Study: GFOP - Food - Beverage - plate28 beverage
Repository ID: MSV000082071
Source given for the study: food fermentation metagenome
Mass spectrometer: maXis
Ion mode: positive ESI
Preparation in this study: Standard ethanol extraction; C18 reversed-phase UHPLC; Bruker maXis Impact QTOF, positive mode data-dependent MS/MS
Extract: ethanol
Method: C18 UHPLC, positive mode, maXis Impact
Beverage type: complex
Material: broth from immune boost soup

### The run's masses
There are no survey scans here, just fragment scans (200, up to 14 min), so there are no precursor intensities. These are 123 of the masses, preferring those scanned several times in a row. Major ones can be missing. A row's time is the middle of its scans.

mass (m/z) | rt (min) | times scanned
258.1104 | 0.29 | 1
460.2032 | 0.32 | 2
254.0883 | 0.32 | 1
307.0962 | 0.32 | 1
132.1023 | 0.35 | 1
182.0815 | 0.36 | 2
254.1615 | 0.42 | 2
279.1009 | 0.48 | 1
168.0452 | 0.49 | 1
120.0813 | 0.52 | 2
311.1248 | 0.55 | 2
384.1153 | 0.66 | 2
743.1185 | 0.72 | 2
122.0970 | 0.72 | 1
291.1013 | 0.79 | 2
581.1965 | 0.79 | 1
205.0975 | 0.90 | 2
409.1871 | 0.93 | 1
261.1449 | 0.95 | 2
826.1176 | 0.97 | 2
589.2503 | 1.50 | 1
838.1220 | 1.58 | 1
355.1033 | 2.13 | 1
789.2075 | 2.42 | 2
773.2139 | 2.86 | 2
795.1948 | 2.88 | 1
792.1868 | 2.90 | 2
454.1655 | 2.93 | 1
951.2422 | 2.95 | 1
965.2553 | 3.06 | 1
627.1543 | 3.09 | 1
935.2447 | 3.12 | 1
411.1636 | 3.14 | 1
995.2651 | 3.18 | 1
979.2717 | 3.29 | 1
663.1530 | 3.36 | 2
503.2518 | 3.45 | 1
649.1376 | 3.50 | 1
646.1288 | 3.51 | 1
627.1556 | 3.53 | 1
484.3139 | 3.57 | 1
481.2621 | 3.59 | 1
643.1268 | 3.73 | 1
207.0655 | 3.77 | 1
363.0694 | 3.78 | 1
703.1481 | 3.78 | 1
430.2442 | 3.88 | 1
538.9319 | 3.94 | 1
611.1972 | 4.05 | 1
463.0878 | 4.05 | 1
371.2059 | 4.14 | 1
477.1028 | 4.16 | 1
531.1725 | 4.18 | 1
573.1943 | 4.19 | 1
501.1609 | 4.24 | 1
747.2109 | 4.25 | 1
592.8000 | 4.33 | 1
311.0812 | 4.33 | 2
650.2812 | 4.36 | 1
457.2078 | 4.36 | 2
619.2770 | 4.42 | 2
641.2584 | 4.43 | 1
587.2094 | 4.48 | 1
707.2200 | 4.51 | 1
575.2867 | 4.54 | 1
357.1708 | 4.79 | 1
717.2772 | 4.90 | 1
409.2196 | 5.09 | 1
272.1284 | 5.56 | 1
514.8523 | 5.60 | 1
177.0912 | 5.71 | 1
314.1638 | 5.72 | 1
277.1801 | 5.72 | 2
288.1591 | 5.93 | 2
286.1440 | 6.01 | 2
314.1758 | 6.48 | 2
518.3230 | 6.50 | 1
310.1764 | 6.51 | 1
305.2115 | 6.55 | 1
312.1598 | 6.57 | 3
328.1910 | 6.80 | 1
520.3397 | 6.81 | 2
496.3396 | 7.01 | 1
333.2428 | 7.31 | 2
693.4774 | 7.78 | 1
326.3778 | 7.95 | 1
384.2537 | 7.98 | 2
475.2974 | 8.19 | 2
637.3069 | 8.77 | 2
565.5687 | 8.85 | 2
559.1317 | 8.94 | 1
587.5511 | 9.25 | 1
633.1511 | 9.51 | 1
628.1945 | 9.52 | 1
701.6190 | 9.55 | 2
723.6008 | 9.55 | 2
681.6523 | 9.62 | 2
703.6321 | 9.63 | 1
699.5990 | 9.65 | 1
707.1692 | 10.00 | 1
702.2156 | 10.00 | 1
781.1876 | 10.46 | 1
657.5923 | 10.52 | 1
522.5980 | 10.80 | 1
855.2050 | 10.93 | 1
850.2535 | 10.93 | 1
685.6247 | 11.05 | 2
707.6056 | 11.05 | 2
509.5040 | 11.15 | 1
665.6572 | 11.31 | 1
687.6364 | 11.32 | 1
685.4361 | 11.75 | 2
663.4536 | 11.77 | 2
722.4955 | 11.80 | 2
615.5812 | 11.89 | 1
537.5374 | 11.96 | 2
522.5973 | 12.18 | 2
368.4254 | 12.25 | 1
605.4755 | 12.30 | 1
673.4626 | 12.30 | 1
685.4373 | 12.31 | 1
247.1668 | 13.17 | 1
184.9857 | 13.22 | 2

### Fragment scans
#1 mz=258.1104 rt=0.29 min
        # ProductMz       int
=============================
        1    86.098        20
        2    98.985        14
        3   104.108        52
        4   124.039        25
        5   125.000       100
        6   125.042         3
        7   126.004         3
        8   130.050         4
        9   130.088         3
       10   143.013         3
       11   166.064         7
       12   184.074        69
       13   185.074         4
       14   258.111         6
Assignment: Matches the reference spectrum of Glycero-3-phosphocholine. Formula C8H20NO6P, ion [M+H]+, structure C[N+](C)(C)CCOP(=O)([O-])OCC(O)CO. Could also be LPE O-3:0 (CCCOCC(O)COP(=O)(O)OCCN).
Peak formulas, by exact mass:
  98.985 = H4O4P+
  104.108 = C5H14NO+
  125.000 = C2H6O4P+
  166.064 = C5H13NO3P+ (C3H8O3 lost)
  184.074 = C5H15NO4P+ (C3H6O2 lost)
  258.111 = precursor

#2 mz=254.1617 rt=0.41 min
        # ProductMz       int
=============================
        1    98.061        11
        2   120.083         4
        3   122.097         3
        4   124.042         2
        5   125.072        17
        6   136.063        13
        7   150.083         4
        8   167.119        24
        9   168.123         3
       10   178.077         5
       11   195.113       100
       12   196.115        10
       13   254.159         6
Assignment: [M+H]+ of C11H19N5O2; a weak lead is Verpacamide A, NC(N)=NCCCC1NC(=O)C2CCCN2C1=O or something close to it. (p = 0.67).
Peak formulas, by exact mass:
  98.061 = C5H8NO+
  125.072 = C6H9N2O+
  136.063 = C5H6N5+
  167.119 = C9H15N2O+ (C2H5N3O lost)
  195.113 = C10H15N2O2+ (CH5N3 lost)
  254.159 = precursor

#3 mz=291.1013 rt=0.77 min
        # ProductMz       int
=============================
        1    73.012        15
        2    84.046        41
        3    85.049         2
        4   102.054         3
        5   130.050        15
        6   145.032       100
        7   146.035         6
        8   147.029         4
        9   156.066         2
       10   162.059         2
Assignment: C11H18N2O5S, seen as [M+H]+. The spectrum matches Glutamyl-S-allylcysteine, C=CCSCC(NC(=O)CCC(N)C(=O)O)C(=O)O (MSI level 2). Regioisomers cannot be ruled out by MS2.
Peak formulas, by exact mass:
  130.050 = C5H8NO3+
  145.032 = C6H9O2S+
  156.066 = C7H10NO3+
  162.059 = C6H12NO2S+

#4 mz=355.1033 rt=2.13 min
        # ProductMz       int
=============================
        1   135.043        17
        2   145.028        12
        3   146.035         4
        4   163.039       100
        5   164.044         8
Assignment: Tentatively Chlorogenic Acid, O=C(C=Cc1ccc(O)c(O)c1)OC1CC(O)(C(=O)O)CC(O)C1O (C16H18O9, [M+H]+). (p = 0.66). Likely class: Organooxygen compounds. This ion alone may not settle the call.
Peak formulas, by exact mass:
  145.028 = C9H5O2+
  163.039 = C9H7O3+

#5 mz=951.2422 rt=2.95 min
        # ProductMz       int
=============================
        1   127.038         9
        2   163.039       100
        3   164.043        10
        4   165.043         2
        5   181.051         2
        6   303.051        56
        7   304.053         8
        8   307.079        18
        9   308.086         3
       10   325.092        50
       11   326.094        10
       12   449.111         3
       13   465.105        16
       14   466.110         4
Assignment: [M+H]+ of C42H46O25; a weak lead is O=C(C=Cc1ccc(O)c(O)c1)OCC1OC(OC2C(Oc3c(-c4ccc(O)c(O)c4)oc4cc(OC5OC(CO)C(O)C(O)C5O)cc(O)c4c3=O)OC(CO)C(O)C2O)C(O)C(O)C1O or something close to it. (p = 0.53). Likely class: Flavonoids.
Possible structures for C42H46O25 [M+H]+ (probability):
  O=C(C=Cc1ccc(O)c(O)c1)OCC1OC(OC2C(Oc3c(-c4ccc(O)c(O)c4)oc4cc(OC5OC(CO)C(O)C(O)C5O)cc(O)c4c3=O)OC(CO)C(O)C2O)C(O)C(O)C1O: 0.17
  Quercetin 3-(2-caffeoylsophoroside) 7-glucoside, O=C(C=Cc1ccc(O)c(O)c1)OC1C(OC2C(Oc3c(-c4ccc(O)c(O)c4)oc4cc(OC5OC(CO)C(O)C(O)C5O)cc(O)c4c3=O)OC(CO)C(O)C2O)OC(CO)C(O)C1O: 0.08
  O=C(C=Cc1ccc(O)c(O)c1)OCC1OC(Oc2c(-c3ccc(O)c(O)c3)oc3cc(OC4OC(CO)C(O)C(O)C4O)cc(O)c3c2=O)C(OC2OC(CO)C(O)C(O)C2O)C(O)C1O (in silico): 0.04
  none of these: 0.71
Peak formulas, by exact mass:
  163.039 = C9H7O3+
  303.051 = C15H11O7+
  325.092 = C15H17O8+
  465.105 = C21H21O12+

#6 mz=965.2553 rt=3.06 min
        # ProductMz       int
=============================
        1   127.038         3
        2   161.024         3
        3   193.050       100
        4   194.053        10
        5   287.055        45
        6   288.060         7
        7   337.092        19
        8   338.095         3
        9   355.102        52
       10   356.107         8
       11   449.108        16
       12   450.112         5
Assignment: [M+H]+ of C43H48O25; a weak lead is COc1cc(C=CC(=O)OC2C(OC3C(Oc4c(-c5ccc(O)cc5)oc5cc(OC6OC(CO)C(O)C(O)C6O)cc(O)c5c4=O)OC(CO)C(O)C3O)OC(CO)C(O)C2O)cc(O)c1O or something close to it. (p = 0.53). Likely class: Flavonoids.
Possible structures for C43H48O25 [M+H]+ (probability):
  COc1cc(C=CC(=O)OC2C(OC3C(Oc4c(-c5ccc(O)cc5)oc5cc(OC6OC(CO)C(O)C(O)C6O)cc(O)c5c4=O)OC(CO)C(O)C3O)OC(CO)C(O)C2O)cc(O)c1O: 0.15
  none of these: 0.85
Peak formulas, by exact mass:
  193.050 = C10H9O4+
  287.055 = C15H11O6+
  337.092 = C16H17O8+
  355.102 = C16H19O9+
  449.108 = C21H21O11+

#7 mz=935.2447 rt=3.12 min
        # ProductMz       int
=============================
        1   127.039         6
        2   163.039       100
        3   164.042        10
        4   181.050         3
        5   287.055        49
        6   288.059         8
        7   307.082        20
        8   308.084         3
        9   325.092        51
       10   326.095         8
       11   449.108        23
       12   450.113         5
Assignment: [M+H]+ of C42H46O24; a weak lead is O=C(C=Cc1ccc(O)c(O)c1)OC1C(OC2C(Oc3c(-c4ccc(O)cc4)oc4cc(OC5OC(CO)C(O)C(O)C5O)cc(O)c4c3=O)OC(CO)C(O)C2O)OC(CO)C(O)C1O or something close to it. (p = 0.53).
Possible structures for C42H46O24 [M+H]+ (probability):
  O=C(C=Cc1ccc(O)c(O)c1)OC1C(OC2C(Oc3c(-c4ccc(O)cc4)oc4cc(OC5OC(CO)C(O)C(O)C5O)cc(O)c4c3=O)OC(CO)C(O)C2O)OC(CO)C(O)C1O: 0.36
  O=C(C=Cc1ccc(O)c(O)c1)OC1C(O)C(CO)OC(OC2C(Oc3c(-c4ccc(O)cc4)oc4cc(OC5OC(CO)C(O)C(O)C5O)cc(O)c4c3=O)OC(CO)C(O)C2O)C1O: 0.06
  O=C(C=Cc1ccc(O)c(O)c1)OCC1OC(OC2C(Oc3c(-c4ccc(O)cc4)oc4cc(OC5OC(CO)C(O)C(O)C5O)cc(O)c4c3=O)OC(CO)C(O)C2O)C(O)C(O)C1O: 0.06
  O=C(C=Cc1ccc(O)c(O)c1)OCC1OC(Oc2c(-c3ccc(O)cc3)oc3cc(OC4OC(CO)C(O)C(O)C4O)cc(O)c3c2=O)C(OC2OC(CO)C(O)C(O)C2O)C(O)C1O: 0.06
  none of these: 0.46
Peak formulas, by exact mass:
  127.039 = C6H7O3+
  163.039 = C9H7O3+
  287.055 = C15H11O6+
  307.082 = C15H15O7+
  325.092 = C15H17O8+
  449.108 = C21H21O11+

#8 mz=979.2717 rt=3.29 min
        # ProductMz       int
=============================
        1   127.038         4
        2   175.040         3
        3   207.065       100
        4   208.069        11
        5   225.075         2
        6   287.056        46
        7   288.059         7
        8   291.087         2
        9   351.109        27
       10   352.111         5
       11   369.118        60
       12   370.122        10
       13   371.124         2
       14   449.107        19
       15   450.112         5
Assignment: [M+H]+ of C44H50O25; a weak lead is COc1cc(C=CC(=O)OC2C(OC3C(Oc4c(-c5ccc(O)cc5)oc5cc(OC6OC(CO)C(O)C(O)C6O)cc(O)c5c4=O)OC(CO)C(O)C3O)OC(CO)C(O)C2O)cc(OC)c1O or something close to it. (p = 0.53).
Possible structures for C44H50O25 [M+H]+ (probability):
  COc1cc(C=CC(=O)OC2C(OC3C(Oc4c(-c5ccc(O)cc5)oc5cc(OC6OC(CO)C(O)C(O)C6O)cc(O)c5c4=O)OC(CO)C(O)C3O)OC(CO)C(O)C2O)cc(OC)c1O: 0.11
  COc1cc(C=CC(=O)OC2C(Oc3c(-c4ccc(O)cc4)oc4cc(OC5OC(CO)C(O)C(O)C5OC5OC(CO)C(O)C(O)C5O)cc(O)c4c3=O)OC(CO)C(O)C2O)cc(OC)c1O: 0.10
  COc1cc(C=CC(=O)OCC2OC(OC3C(Oc4c(-c5ccc(O)cc5)oc5cc(OC6OC(CO)C(O)C(O)C6O)cc(O)c5c4=O)OC(CO)C(O)C3O)C(O)C(O)C2O)cc(OC)c1O: 0.04
  none of these: 0.75
Peak formulas, by exact mass:
  207.065 = C11H11O4+
  287.056 = C15H11O6+
  351.109 = C17H19O8+
  369.118 = C17H21O9+

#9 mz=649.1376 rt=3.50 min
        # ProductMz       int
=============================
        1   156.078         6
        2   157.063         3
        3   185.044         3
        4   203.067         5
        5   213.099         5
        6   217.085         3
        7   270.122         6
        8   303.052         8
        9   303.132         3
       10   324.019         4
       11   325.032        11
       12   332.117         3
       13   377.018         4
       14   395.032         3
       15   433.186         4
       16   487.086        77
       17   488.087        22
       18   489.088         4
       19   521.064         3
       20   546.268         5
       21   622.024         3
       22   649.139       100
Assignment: [M+Na]+ of C27H30O17; a weak lead is q-Gal-glu, O=c1c(OC2OC(CO)C(O)C(O)C2O)c(-c2ccc(O)c(O)c2)oc2cc(OC3OC(CO)C(O)C(O)C3O)cc(O)c12 or something close to it. (p = 0.52). Likely class: Flavonoids.
Peak formulas, by exact mass:
  303.052 = C15H11O7+
  325.032 = C15H10NaO7+
  487.086 = C21H20NaO12+
  649.139 = precursor

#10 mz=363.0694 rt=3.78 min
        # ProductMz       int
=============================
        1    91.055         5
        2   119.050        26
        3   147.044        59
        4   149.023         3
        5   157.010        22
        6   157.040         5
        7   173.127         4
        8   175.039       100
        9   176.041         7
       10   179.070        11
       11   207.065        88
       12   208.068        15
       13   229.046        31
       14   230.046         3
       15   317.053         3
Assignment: Likely Sinapoyl malate, COc1cc(C=CC(=O)OC(CC(=O)O)C(=O)O)cc(OC)c1O (C15H16O9, [M+Na]+). (p = 0.73). Likely class: Cinnamic acids and derivatives.
Possible structures for C15H16O9 [M+Na]+ (probability):
  Sinapoyl malate, COc1cc(C=CC(=O)OC(CC(=O)O)C(=O)O)cc(OC)c1O: 0.73
  COc1cc(C=CC(=O)OC(=O)C(O)CC(=O)O)cc(OC)c1O: 0.06
  none of these: 0.21
Peak formulas, by exact mass:
  91.055 = C7H7+ benzyl/tropylium
  119.050 = C8H7O+
  147.044 = C9H7O2+ coumaroyl acylium
  175.039 = C10H7O3+
  207.065 = C11H11O4+

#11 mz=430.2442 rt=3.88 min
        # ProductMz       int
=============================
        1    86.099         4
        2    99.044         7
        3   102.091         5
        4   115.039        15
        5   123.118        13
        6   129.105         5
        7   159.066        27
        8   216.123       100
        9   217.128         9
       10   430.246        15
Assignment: Likely COC(=O)CCC(=O)OCCN1C(C)(C)CC(OC(=O)CCC(=O)OC)CC1(C)C (C21H35NO8, [M+H]+). (p = 0.78).
Possible structures for C21H35NO8 [M+H]+ (probability):
  COC(=O)CCC(=O)OCCN1C(C)(C)CC(OC(=O)CCC(=O)OC)CC1(C)C: 0.78
  none of these: 0.22
Peak formulas, by exact mass:
  99.044 = C5H7O2+
  102.091 = C5H12NO+
  115.039 = C5H7O3+
  123.118 = C9H15+
  159.066 = C7H11O4+
  216.123 = C10H18NO4+
  430.246 = precursor

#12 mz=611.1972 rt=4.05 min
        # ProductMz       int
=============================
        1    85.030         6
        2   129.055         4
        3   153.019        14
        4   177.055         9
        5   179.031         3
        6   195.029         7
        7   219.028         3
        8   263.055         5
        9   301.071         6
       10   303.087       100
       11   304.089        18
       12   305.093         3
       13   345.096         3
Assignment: [M+H]+ of C28H34O15; a weak lead is Hesperidin, COc1ccc(C2CC(=O)c3c(O)cc(OC4OC(COC5OC(C)C(O)C(O)C5O)C(O)C(O)C4O)cc3O2)cc1O or something close to it. (p = 0.52).
Peak formulas, by exact mass:
  85.030 = C4H5O2+
  153.019 = C7H5O4+
  177.055 = C10H9O3+
  195.029 = C9H7O5+
  263.055 = C13H11O6+
  301.071 = C16H13O6+
  303.087 = C16H15O6+

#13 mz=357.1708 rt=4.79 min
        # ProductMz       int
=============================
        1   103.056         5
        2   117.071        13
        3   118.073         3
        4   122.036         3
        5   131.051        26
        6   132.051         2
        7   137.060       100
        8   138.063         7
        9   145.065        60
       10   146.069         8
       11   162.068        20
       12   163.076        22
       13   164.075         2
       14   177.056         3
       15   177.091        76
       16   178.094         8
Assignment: Likely Hexahydrocurcumin, COc1cc(CCC(=O)CC(O)CCc2ccc(O)c(OC)c2)ccc1O (C21H26O6, [M+H-H2O]+). (p = 0.72).
Possible structures (probability):
  Hexahydrocurcumin, COc1cc(CCC(=O)CC(O)CCc2ccc(O)c(OC)c2)ccc1O as [M+H-H2O]+: 0.72
  Gingerenone A, COc1cc(CCC=CC(=O)CCc2ccc(O)c(OC)c2)ccc1O as [M+H]+: 0.04
  none of these: 0.24
Peak formulas, by exact mass:
  117.071 = C9H9+
  137.060 = C8H9O2+
  145.065 = C10H9O+
  162.068 = C10H10O2+•
  163.076 = C10H11O2+
  177.091 = C11H13O2+

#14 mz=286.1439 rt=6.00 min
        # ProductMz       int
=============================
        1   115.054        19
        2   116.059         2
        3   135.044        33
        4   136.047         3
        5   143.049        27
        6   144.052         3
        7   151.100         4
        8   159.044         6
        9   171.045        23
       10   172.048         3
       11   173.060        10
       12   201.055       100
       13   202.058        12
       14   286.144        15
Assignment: Putatively Piperine (C17H19NO3, [M+H]+): O=C(C=CC=Cc1ccc2c(c1)OCO2)N1CCCCC1.
Peak formulas, by exact mass:
  115.054 = C9H7+
  135.044 = C8H7O2+
  143.049 = C10H7O+
  159.044 = C10H7O2+
  171.045 = C11H7O2+
  173.060 = C11H9O2+
  201.055 = C12H9O3+ (C5H11N lost)
  286.144 = precursor

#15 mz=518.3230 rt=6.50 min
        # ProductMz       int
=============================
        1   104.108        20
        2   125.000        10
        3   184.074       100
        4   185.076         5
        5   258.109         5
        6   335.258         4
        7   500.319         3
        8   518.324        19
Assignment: Fragments are those of a lysophosphatidylcholine. Mass fits LPC 18:3, C26H48NO7P, as [M+H]+. Double-bond position and branching are not determined.
Peak formulas, by exact mass:
  104.108 = C5H14NO+
  125.000 = C2H6O4P+
  184.074 = C5H15NO4P+
  518.324 = precursor

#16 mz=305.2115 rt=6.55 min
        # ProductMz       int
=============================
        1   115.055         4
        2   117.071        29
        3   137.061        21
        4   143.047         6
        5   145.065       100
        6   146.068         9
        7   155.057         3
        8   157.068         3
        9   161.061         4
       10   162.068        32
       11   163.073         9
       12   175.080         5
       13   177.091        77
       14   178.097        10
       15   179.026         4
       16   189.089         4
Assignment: Likely 8-Gingerol, CCCCCCCC(O)CC(=O)CCc1ccc(O)c(OC)c1 (C19H30O4, [M+H-H2O]+). (p = 0.73).
Possible structures for C19H30O4 [M+H-H2O]+ (probability):
  8-Gingerol, CCCCCCCC(O)CC(=O)CCc1ccc(O)c(OC)c1: 0.73
  none of these: 0.27
Peak formulas, by exact mass:
  117.071 = C9H9+
  145.065 = C10H9O+
  162.068 = C10H10O2+•
  177.091 = C11H13O2+

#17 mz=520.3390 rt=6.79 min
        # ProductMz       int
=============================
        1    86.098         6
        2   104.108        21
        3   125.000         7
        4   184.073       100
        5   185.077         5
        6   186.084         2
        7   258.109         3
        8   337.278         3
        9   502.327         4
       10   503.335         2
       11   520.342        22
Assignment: Level 3: LPC 18:2 | C26H50NO7P | [M+H]+. Double-bond position and branching are not determined.
Peak formulas, by exact mass:
  86.098 = C5H12N+
  104.108 = C5H14NO+
  125.000 = C2H6O4P+
  184.073 = C5H15NO4P+
  520.342 = precursor

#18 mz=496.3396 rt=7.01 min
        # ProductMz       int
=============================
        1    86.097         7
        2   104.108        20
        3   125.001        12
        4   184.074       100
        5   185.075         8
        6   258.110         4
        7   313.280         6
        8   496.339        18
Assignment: LPC 16:0, C24H50NO7P, [M+H]+; lysophosphatidylcholine by its class-specific fragments. The spectrum gives chain length, not branching or attachment site.
Peak formulas, by exact mass:
  86.097 = C5H12N+
  104.108 = C5H14NO+
  125.001 = C2H6O4P+
  184.074 = C5H15NO4P+
  258.110 = C8H21NO6P+
  496.339 = precursor

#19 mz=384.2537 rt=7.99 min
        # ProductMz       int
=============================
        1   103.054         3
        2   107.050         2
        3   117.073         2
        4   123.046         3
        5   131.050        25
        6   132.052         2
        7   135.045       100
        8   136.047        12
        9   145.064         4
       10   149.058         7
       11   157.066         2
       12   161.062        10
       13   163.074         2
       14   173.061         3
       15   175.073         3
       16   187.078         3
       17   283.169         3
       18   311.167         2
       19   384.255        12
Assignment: Level 2: guineensine | C24H33NO3 | [M+H]+ | CC(C)CNC(=O)C=CC=CCCCCCCC=Cc1ccc2c(c1)OCO2 Chain isomers are possible.
Peak formulas, by exact mass:
  103.054 = C8H7+
  107.050 = C7H7O+
  131.050 = C9H7O+
  135.045 = C8H7O2+
  157.066 = C11H9O+
  173.061 = C11H9O2+
  384.255 = precursor

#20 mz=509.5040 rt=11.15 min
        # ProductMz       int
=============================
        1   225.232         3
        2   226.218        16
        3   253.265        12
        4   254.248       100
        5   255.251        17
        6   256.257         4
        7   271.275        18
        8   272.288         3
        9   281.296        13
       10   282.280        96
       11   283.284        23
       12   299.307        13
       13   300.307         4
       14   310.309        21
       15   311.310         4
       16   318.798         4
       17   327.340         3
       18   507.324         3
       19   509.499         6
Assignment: [M+H]+ of C32H64N2O2; a weak lead is N-[2-(tetradecanoylamino)ethyl]hexadecanamide, CCCCCCCCCCCCCCCC(=O)NCCNC(=O)CCCCCCCCCCCCC or something close to it. (p = 0.50). Likely class: Fatty Acyls.
Peak formulas, by exact mass:
  226.218 = C14H28NO+
  253.265 = C16H33N2+
  254.248 = C16H32NO+
  271.275 = C16H35N2O+
  281.296 = C18H37N2+
  282.280 = C18H36NO+
  299.307 = C18H39N2O+

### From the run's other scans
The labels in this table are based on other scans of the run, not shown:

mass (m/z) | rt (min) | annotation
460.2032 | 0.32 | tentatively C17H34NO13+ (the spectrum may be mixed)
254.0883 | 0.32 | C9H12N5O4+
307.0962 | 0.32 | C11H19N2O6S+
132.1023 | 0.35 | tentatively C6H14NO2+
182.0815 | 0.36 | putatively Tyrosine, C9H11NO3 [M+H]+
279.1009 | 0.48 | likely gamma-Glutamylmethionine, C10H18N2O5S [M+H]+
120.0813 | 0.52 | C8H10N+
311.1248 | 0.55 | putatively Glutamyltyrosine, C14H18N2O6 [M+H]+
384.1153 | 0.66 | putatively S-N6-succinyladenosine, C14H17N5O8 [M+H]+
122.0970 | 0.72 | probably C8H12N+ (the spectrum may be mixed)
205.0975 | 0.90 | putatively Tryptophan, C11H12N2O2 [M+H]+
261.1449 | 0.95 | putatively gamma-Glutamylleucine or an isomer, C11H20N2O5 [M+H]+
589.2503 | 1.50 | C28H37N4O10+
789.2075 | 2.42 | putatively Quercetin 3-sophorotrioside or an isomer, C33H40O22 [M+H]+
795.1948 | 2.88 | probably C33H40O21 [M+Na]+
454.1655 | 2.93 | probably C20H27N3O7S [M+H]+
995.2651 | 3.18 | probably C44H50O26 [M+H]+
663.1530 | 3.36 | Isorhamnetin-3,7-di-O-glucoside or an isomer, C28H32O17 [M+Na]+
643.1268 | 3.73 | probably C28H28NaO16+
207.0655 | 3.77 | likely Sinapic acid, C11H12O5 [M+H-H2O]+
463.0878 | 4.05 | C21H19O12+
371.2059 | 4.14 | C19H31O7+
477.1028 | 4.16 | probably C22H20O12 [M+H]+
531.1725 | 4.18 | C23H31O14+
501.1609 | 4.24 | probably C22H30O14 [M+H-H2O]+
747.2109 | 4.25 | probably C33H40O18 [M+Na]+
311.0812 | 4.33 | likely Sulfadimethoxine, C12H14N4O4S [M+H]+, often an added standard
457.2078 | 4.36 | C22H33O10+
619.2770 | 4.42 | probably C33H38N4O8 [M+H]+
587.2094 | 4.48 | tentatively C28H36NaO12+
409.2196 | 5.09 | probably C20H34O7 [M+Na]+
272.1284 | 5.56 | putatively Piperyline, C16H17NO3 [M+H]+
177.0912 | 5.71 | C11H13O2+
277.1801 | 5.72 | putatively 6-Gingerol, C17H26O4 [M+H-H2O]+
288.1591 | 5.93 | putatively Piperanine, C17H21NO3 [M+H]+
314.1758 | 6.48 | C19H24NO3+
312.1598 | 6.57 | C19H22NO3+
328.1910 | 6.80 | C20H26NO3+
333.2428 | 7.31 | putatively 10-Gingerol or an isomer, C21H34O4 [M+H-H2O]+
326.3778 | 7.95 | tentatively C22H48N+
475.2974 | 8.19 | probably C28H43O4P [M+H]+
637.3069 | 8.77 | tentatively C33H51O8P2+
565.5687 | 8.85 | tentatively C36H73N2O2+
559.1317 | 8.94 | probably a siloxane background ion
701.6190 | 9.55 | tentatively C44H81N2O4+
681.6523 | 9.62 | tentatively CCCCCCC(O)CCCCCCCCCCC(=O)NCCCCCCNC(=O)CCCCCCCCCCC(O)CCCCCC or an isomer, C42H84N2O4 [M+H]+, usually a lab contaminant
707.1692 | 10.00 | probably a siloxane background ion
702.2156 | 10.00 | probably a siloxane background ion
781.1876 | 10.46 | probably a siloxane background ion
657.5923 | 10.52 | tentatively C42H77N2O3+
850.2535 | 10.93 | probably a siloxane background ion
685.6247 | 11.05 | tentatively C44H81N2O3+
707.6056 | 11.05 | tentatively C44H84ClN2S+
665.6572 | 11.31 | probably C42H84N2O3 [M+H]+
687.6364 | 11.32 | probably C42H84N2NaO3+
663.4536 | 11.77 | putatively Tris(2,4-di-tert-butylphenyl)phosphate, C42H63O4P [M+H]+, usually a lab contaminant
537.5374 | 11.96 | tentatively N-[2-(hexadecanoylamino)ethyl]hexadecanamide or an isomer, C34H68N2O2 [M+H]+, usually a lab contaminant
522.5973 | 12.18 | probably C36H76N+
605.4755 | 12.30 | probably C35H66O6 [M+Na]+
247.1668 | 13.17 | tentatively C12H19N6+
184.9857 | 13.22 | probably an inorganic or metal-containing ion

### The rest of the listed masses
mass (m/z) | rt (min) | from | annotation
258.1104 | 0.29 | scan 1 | putatively Glycero-3-phosphocholine or an isomer, C8H20NO6P [M+H]+
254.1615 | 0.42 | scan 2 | tentatively Verpacamide A or an isomer, C11H19N5O2 [M+H]+
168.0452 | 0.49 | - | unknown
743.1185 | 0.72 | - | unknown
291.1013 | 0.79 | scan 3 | putatively Glutamyl-S-allylcysteine, C11H18N2O5S [M+H]+
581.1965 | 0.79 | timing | probably [2M+H]+ of the molecule that gives 291.1013 (putatively Glutamyl-S-allylcysteine)
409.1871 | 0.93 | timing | probably [2M+H]+ of the molecule that gives 205.0975 (putatively Tryptophan)
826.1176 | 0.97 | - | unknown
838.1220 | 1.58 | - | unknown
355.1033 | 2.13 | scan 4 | tentatively Chlorogenic Acid, C16H18O9 [M+H]+
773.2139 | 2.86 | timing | probably [M+H]+ of the molecule that gives 795.1948 (C33H40O21)
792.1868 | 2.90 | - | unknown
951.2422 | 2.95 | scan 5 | tentatively O=C(C=Cc1ccc(O)c(O)c1)OCC1OC(OC2C(Oc3c(-c4ccc(O)c(O)c4)oc4cc(OC5OC(CO)C(O)C(O)C5O)cc(O)c4c3=O)OC(CO)C(O)C2O)C(O)C(O)C1O or an isomer, C42H46O25 [M+H]+
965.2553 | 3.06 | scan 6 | tentatively COc1cc(C=CC(=O)OC2C(OC3C(Oc4c(-c5ccc(O)cc5)oc5cc(OC6OC(CO)C(O)C(O)C6O)cc(O)c5c4=O)OC(CO)C(O)C3O)OC(CO)C(O)C2O)cc(O)c1O or an isomer, C43H48O25 [M+H]+
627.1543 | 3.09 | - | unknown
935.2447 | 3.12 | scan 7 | tentatively O=C(C=Cc1ccc(O)c(O)c1)OC1C(OC2C(Oc3c(-c4ccc(O)cc4)oc4cc(OC5OC(CO)C(O)C(O)C5O)cc(O)c4c3=O)OC(CO)C(O)C2O)OC(CO)C(O)C1O or an isomer, C42H46O24 [M+H]+
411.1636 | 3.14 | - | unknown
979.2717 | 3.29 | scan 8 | tentatively COc1cc(C=CC(=O)OC2C(OC3C(Oc4c(-c5ccc(O)cc5)oc5cc(OC6OC(CO)C(O)C(O)C6O)cc(O)c5c4=O)OC(CO)C(O)C3O)OC(CO)C(O)C2O)cc(OC)c1O or an isomer, C44H50O25 [M+H]+
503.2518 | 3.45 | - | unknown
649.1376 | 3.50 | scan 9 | tentatively q-Gal-glu or an isomer, C27H30O17 [M+Na]+
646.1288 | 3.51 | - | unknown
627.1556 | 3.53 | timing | probably [M+H]+ of the molecule that gives 649.1376 (tentatively q-Gal-glu or an isomer)
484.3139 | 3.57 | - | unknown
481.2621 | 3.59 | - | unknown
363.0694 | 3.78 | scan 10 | likely Sinapoyl malate, C15H16O9 [M+Na]+
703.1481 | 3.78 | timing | probably [2M+Na]+ of the molecule that gives 363.0694 (likely Sinapoyl malate)
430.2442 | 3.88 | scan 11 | likely COC(=O)CCC(=O)OCCN1C(C)(C)CC(OC(=O)CCC(=O)OC)CC1(C)C, C21H35NO8 [M+H]+, usually a lab contaminant
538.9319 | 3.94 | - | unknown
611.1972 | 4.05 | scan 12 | tentatively Hesperidin or an isomer, C28H34O15 [M+H]+
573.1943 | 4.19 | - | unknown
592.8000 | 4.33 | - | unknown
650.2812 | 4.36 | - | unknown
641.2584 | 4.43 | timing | probably [M+Na]+ of the molecule that gives 619.2770 (C33H38N4O8)
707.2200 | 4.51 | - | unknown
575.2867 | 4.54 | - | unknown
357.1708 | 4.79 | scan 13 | likely Hexahydrocurcumin, C21H26O6 [M+H-H2O]+
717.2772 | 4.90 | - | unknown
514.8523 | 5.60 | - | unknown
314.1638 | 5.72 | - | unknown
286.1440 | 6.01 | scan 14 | putatively Piperine, C17H19NO3 [M+H]+
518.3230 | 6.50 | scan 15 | LPC 18:3, C26H48NO7P [M+H]+
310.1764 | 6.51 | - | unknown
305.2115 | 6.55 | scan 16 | likely 8-Gingerol, C19H30O4 [M+H-H2O]+
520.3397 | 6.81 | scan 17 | LPC 18:2, C26H50NO7P [M+H]+
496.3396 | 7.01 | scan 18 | LPC 16:0, C24H50NO7P [M+H]+
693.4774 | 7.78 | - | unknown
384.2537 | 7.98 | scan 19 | putatively guineensine or an isomer, C24H33NO3 [M+H]+
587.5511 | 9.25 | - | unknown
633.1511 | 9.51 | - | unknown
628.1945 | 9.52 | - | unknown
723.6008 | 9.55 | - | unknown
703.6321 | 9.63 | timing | probably [M+Na]+ of the molecule that gives 681.6523 (C42H84N2O4), usually a lab contaminant
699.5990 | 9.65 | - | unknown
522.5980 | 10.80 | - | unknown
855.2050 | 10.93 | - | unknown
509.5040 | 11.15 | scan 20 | tentatively N-[2-(tetradecanoylamino)ethyl]hexadecanamide or an isomer, C32H64N2O2 [M+H]+, usually a lab contaminant
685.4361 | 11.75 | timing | probably [M+Na]+ of the molecule that gives 663.4536 (putatively Tris(2,4-di-tert-butylphenyl)phosphate), usually a lab contaminant
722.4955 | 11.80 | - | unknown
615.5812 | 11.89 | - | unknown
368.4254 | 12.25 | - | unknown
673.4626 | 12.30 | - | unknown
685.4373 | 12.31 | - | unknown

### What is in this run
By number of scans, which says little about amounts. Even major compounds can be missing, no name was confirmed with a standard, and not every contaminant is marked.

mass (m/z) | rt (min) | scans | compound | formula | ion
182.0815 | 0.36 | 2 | putatively Tyrosine | C9H11NO3 | [M+H]+
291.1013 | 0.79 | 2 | putatively Glutamyl-S-allylcysteine | C11H18N2O5S | [M+H]+
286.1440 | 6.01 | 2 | putatively Piperine | C17H19NO3 | [M+H]+
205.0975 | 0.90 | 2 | putatively Tryptophan | C11H12N2O2 | [M+H]+
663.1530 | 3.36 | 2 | Isorhamnetin-3,7-di-O-glucoside or an isomer | C28H32O17 | [M+Na]+
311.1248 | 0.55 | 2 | putatively Glutamyltyrosine | C14H18N2O6 | [M+H]+
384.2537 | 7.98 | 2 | putatively guineensine or an isomer | C24H33NO3 | [M+H]+
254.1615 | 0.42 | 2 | tentatively Verpacamide A or an isomer | C11H19N5O2 | [M+H]+
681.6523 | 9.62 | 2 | tentatively CCCCCCC(O)CCCCCCCCCCC(=O)NCCCCCCNC(=O)CCCCCCCCCCC(O)CCCCCC or an isomer, usually a lab contaminant | C42H84N2O4 | [M+H]+
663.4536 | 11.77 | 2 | putatively Tris(2,4-di-tert-butylphenyl)phosphate, usually a lab contaminant | C42H63O4P | [M+H]+
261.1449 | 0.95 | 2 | putatively gamma-Glutamylleucine or an isomer | C11H20N2O5 | [M+H]+
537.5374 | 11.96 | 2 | tentatively N-[2-(hexadecanoylamino)ethyl]hexadecanamide or an isomer, usually a lab contaminant | C34H68N2O2 | [M+H]+
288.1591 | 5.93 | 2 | putatively Piperanine | C17H21NO3 | [M+H]+
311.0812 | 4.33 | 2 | likely Sulfadimethoxine, often an added standard | C12H14N4O4S | [M+H]+
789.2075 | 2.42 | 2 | putatively Quercetin 3-sophorotrioside or an isomer | C33H40O22 | [M+H]+
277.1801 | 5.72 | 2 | putatively 6-Gingerol | C17H26O4 | [M+H-H2O]+
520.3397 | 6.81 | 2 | LPC 18:2 | C26H50NO7P | [M+H]+
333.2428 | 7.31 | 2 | putatively 10-Gingerol or an isomer | C21H34O4 | [M+H-H2O]+
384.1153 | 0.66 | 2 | putatively S-N6-succinyladenosine | C14H17N5O8 | [M+H]+
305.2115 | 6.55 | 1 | likely 8-Gingerol | C19H30O4 | [M+H-H2O]+
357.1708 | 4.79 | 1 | likely Hexahydrocurcumin | C21H26O6 | [M+H-H2O]+
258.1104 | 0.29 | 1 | putatively Glycero-3-phosphocholine or an isomer | C8H20NO6P | [M+H]+
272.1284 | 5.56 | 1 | putatively Piperyline | C16H17NO3 | [M+H]+
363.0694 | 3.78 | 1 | likely Sinapoyl malate | C15H16O9 | [M+Na]+
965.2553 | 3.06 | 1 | tentatively COc1cc(C=CC(=O)OC2C(OC3C(Oc4c(-c5ccc(O)cc5)oc5cc(OC6OC(CO)C(O)C(O)C6O)cc(O)c5c4=O)OC(CO)C(O)C3O)OC(CO)C(O)C2O)cc(O)c1O or an isomer | C43H48O25 | [M+H]+
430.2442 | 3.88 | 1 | likely COC(=O)CCC(=O)OCCN1C(C)(C)CC(OC(=O)CCC(=O)OC)CC1(C)C, usually a lab contaminant | C21H35NO8 | [M+H]+
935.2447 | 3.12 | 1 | tentatively O=C(C=Cc1ccc(O)c(O)c1)OC1C(OC2C(Oc3c(-c4ccc(O)cc4)oc4cc(OC5OC(CO)C(O)C(O)C5O)cc(O)c4c3=O)OC(CO)C(O)C2O)OC(CO)C(O)C1O or an isomer | C42H46O24 | [M+H]+
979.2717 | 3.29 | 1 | tentatively COc1cc(C=CC(=O)OC2C(OC3C(Oc4c(-c5ccc(O)cc5)oc5cc(OC6OC(CO)C(O)C(O)C6O)cc(O)c5c4=O)OC(CO)C(O)C3O)OC(CO)C(O)C2O)cc(OC)c1O or an isomer | C44H50O25 | [M+H]+
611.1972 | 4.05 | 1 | tentatively Hesperidin or an isomer | C28H34O15 | [M+H]+
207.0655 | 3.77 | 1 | likely Sinapic acid | C11H12O5 | [M+H-H2O]+
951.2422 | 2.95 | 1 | tentatively O=C(C=Cc1ccc(O)c(O)c1)OCC1OC(OC2C(Oc3c(-c4ccc(O)c(O)c4)oc4cc(OC5OC(CO)C(O)C(O)C5O)cc(O)c4c3=O)OC(CO)C(O)C2O)C(O)C(O)C1O or an isomer | C42H46O25 | [M+H]+
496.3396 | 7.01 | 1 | LPC 16:0 | C24H50NO7P | [M+H]+
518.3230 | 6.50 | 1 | LPC 18:3 | C26H48NO7P | [M+H]+
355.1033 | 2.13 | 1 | tentatively Chlorogenic Acid | C16H18O9 | [M+H]+
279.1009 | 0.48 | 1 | likely gamma-Glutamylmethionine | C10H18N2O5S | [M+H]+
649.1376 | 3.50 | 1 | tentatively q-Gal-glu or an isomer | C27H30O17 | [M+Na]+
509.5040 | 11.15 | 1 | tentatively N-[2-(tetradecanoylamino)ethyl]hexadecanamide or an isomer, usually a lab contaminant | C32H64N2O2 | [M+H]+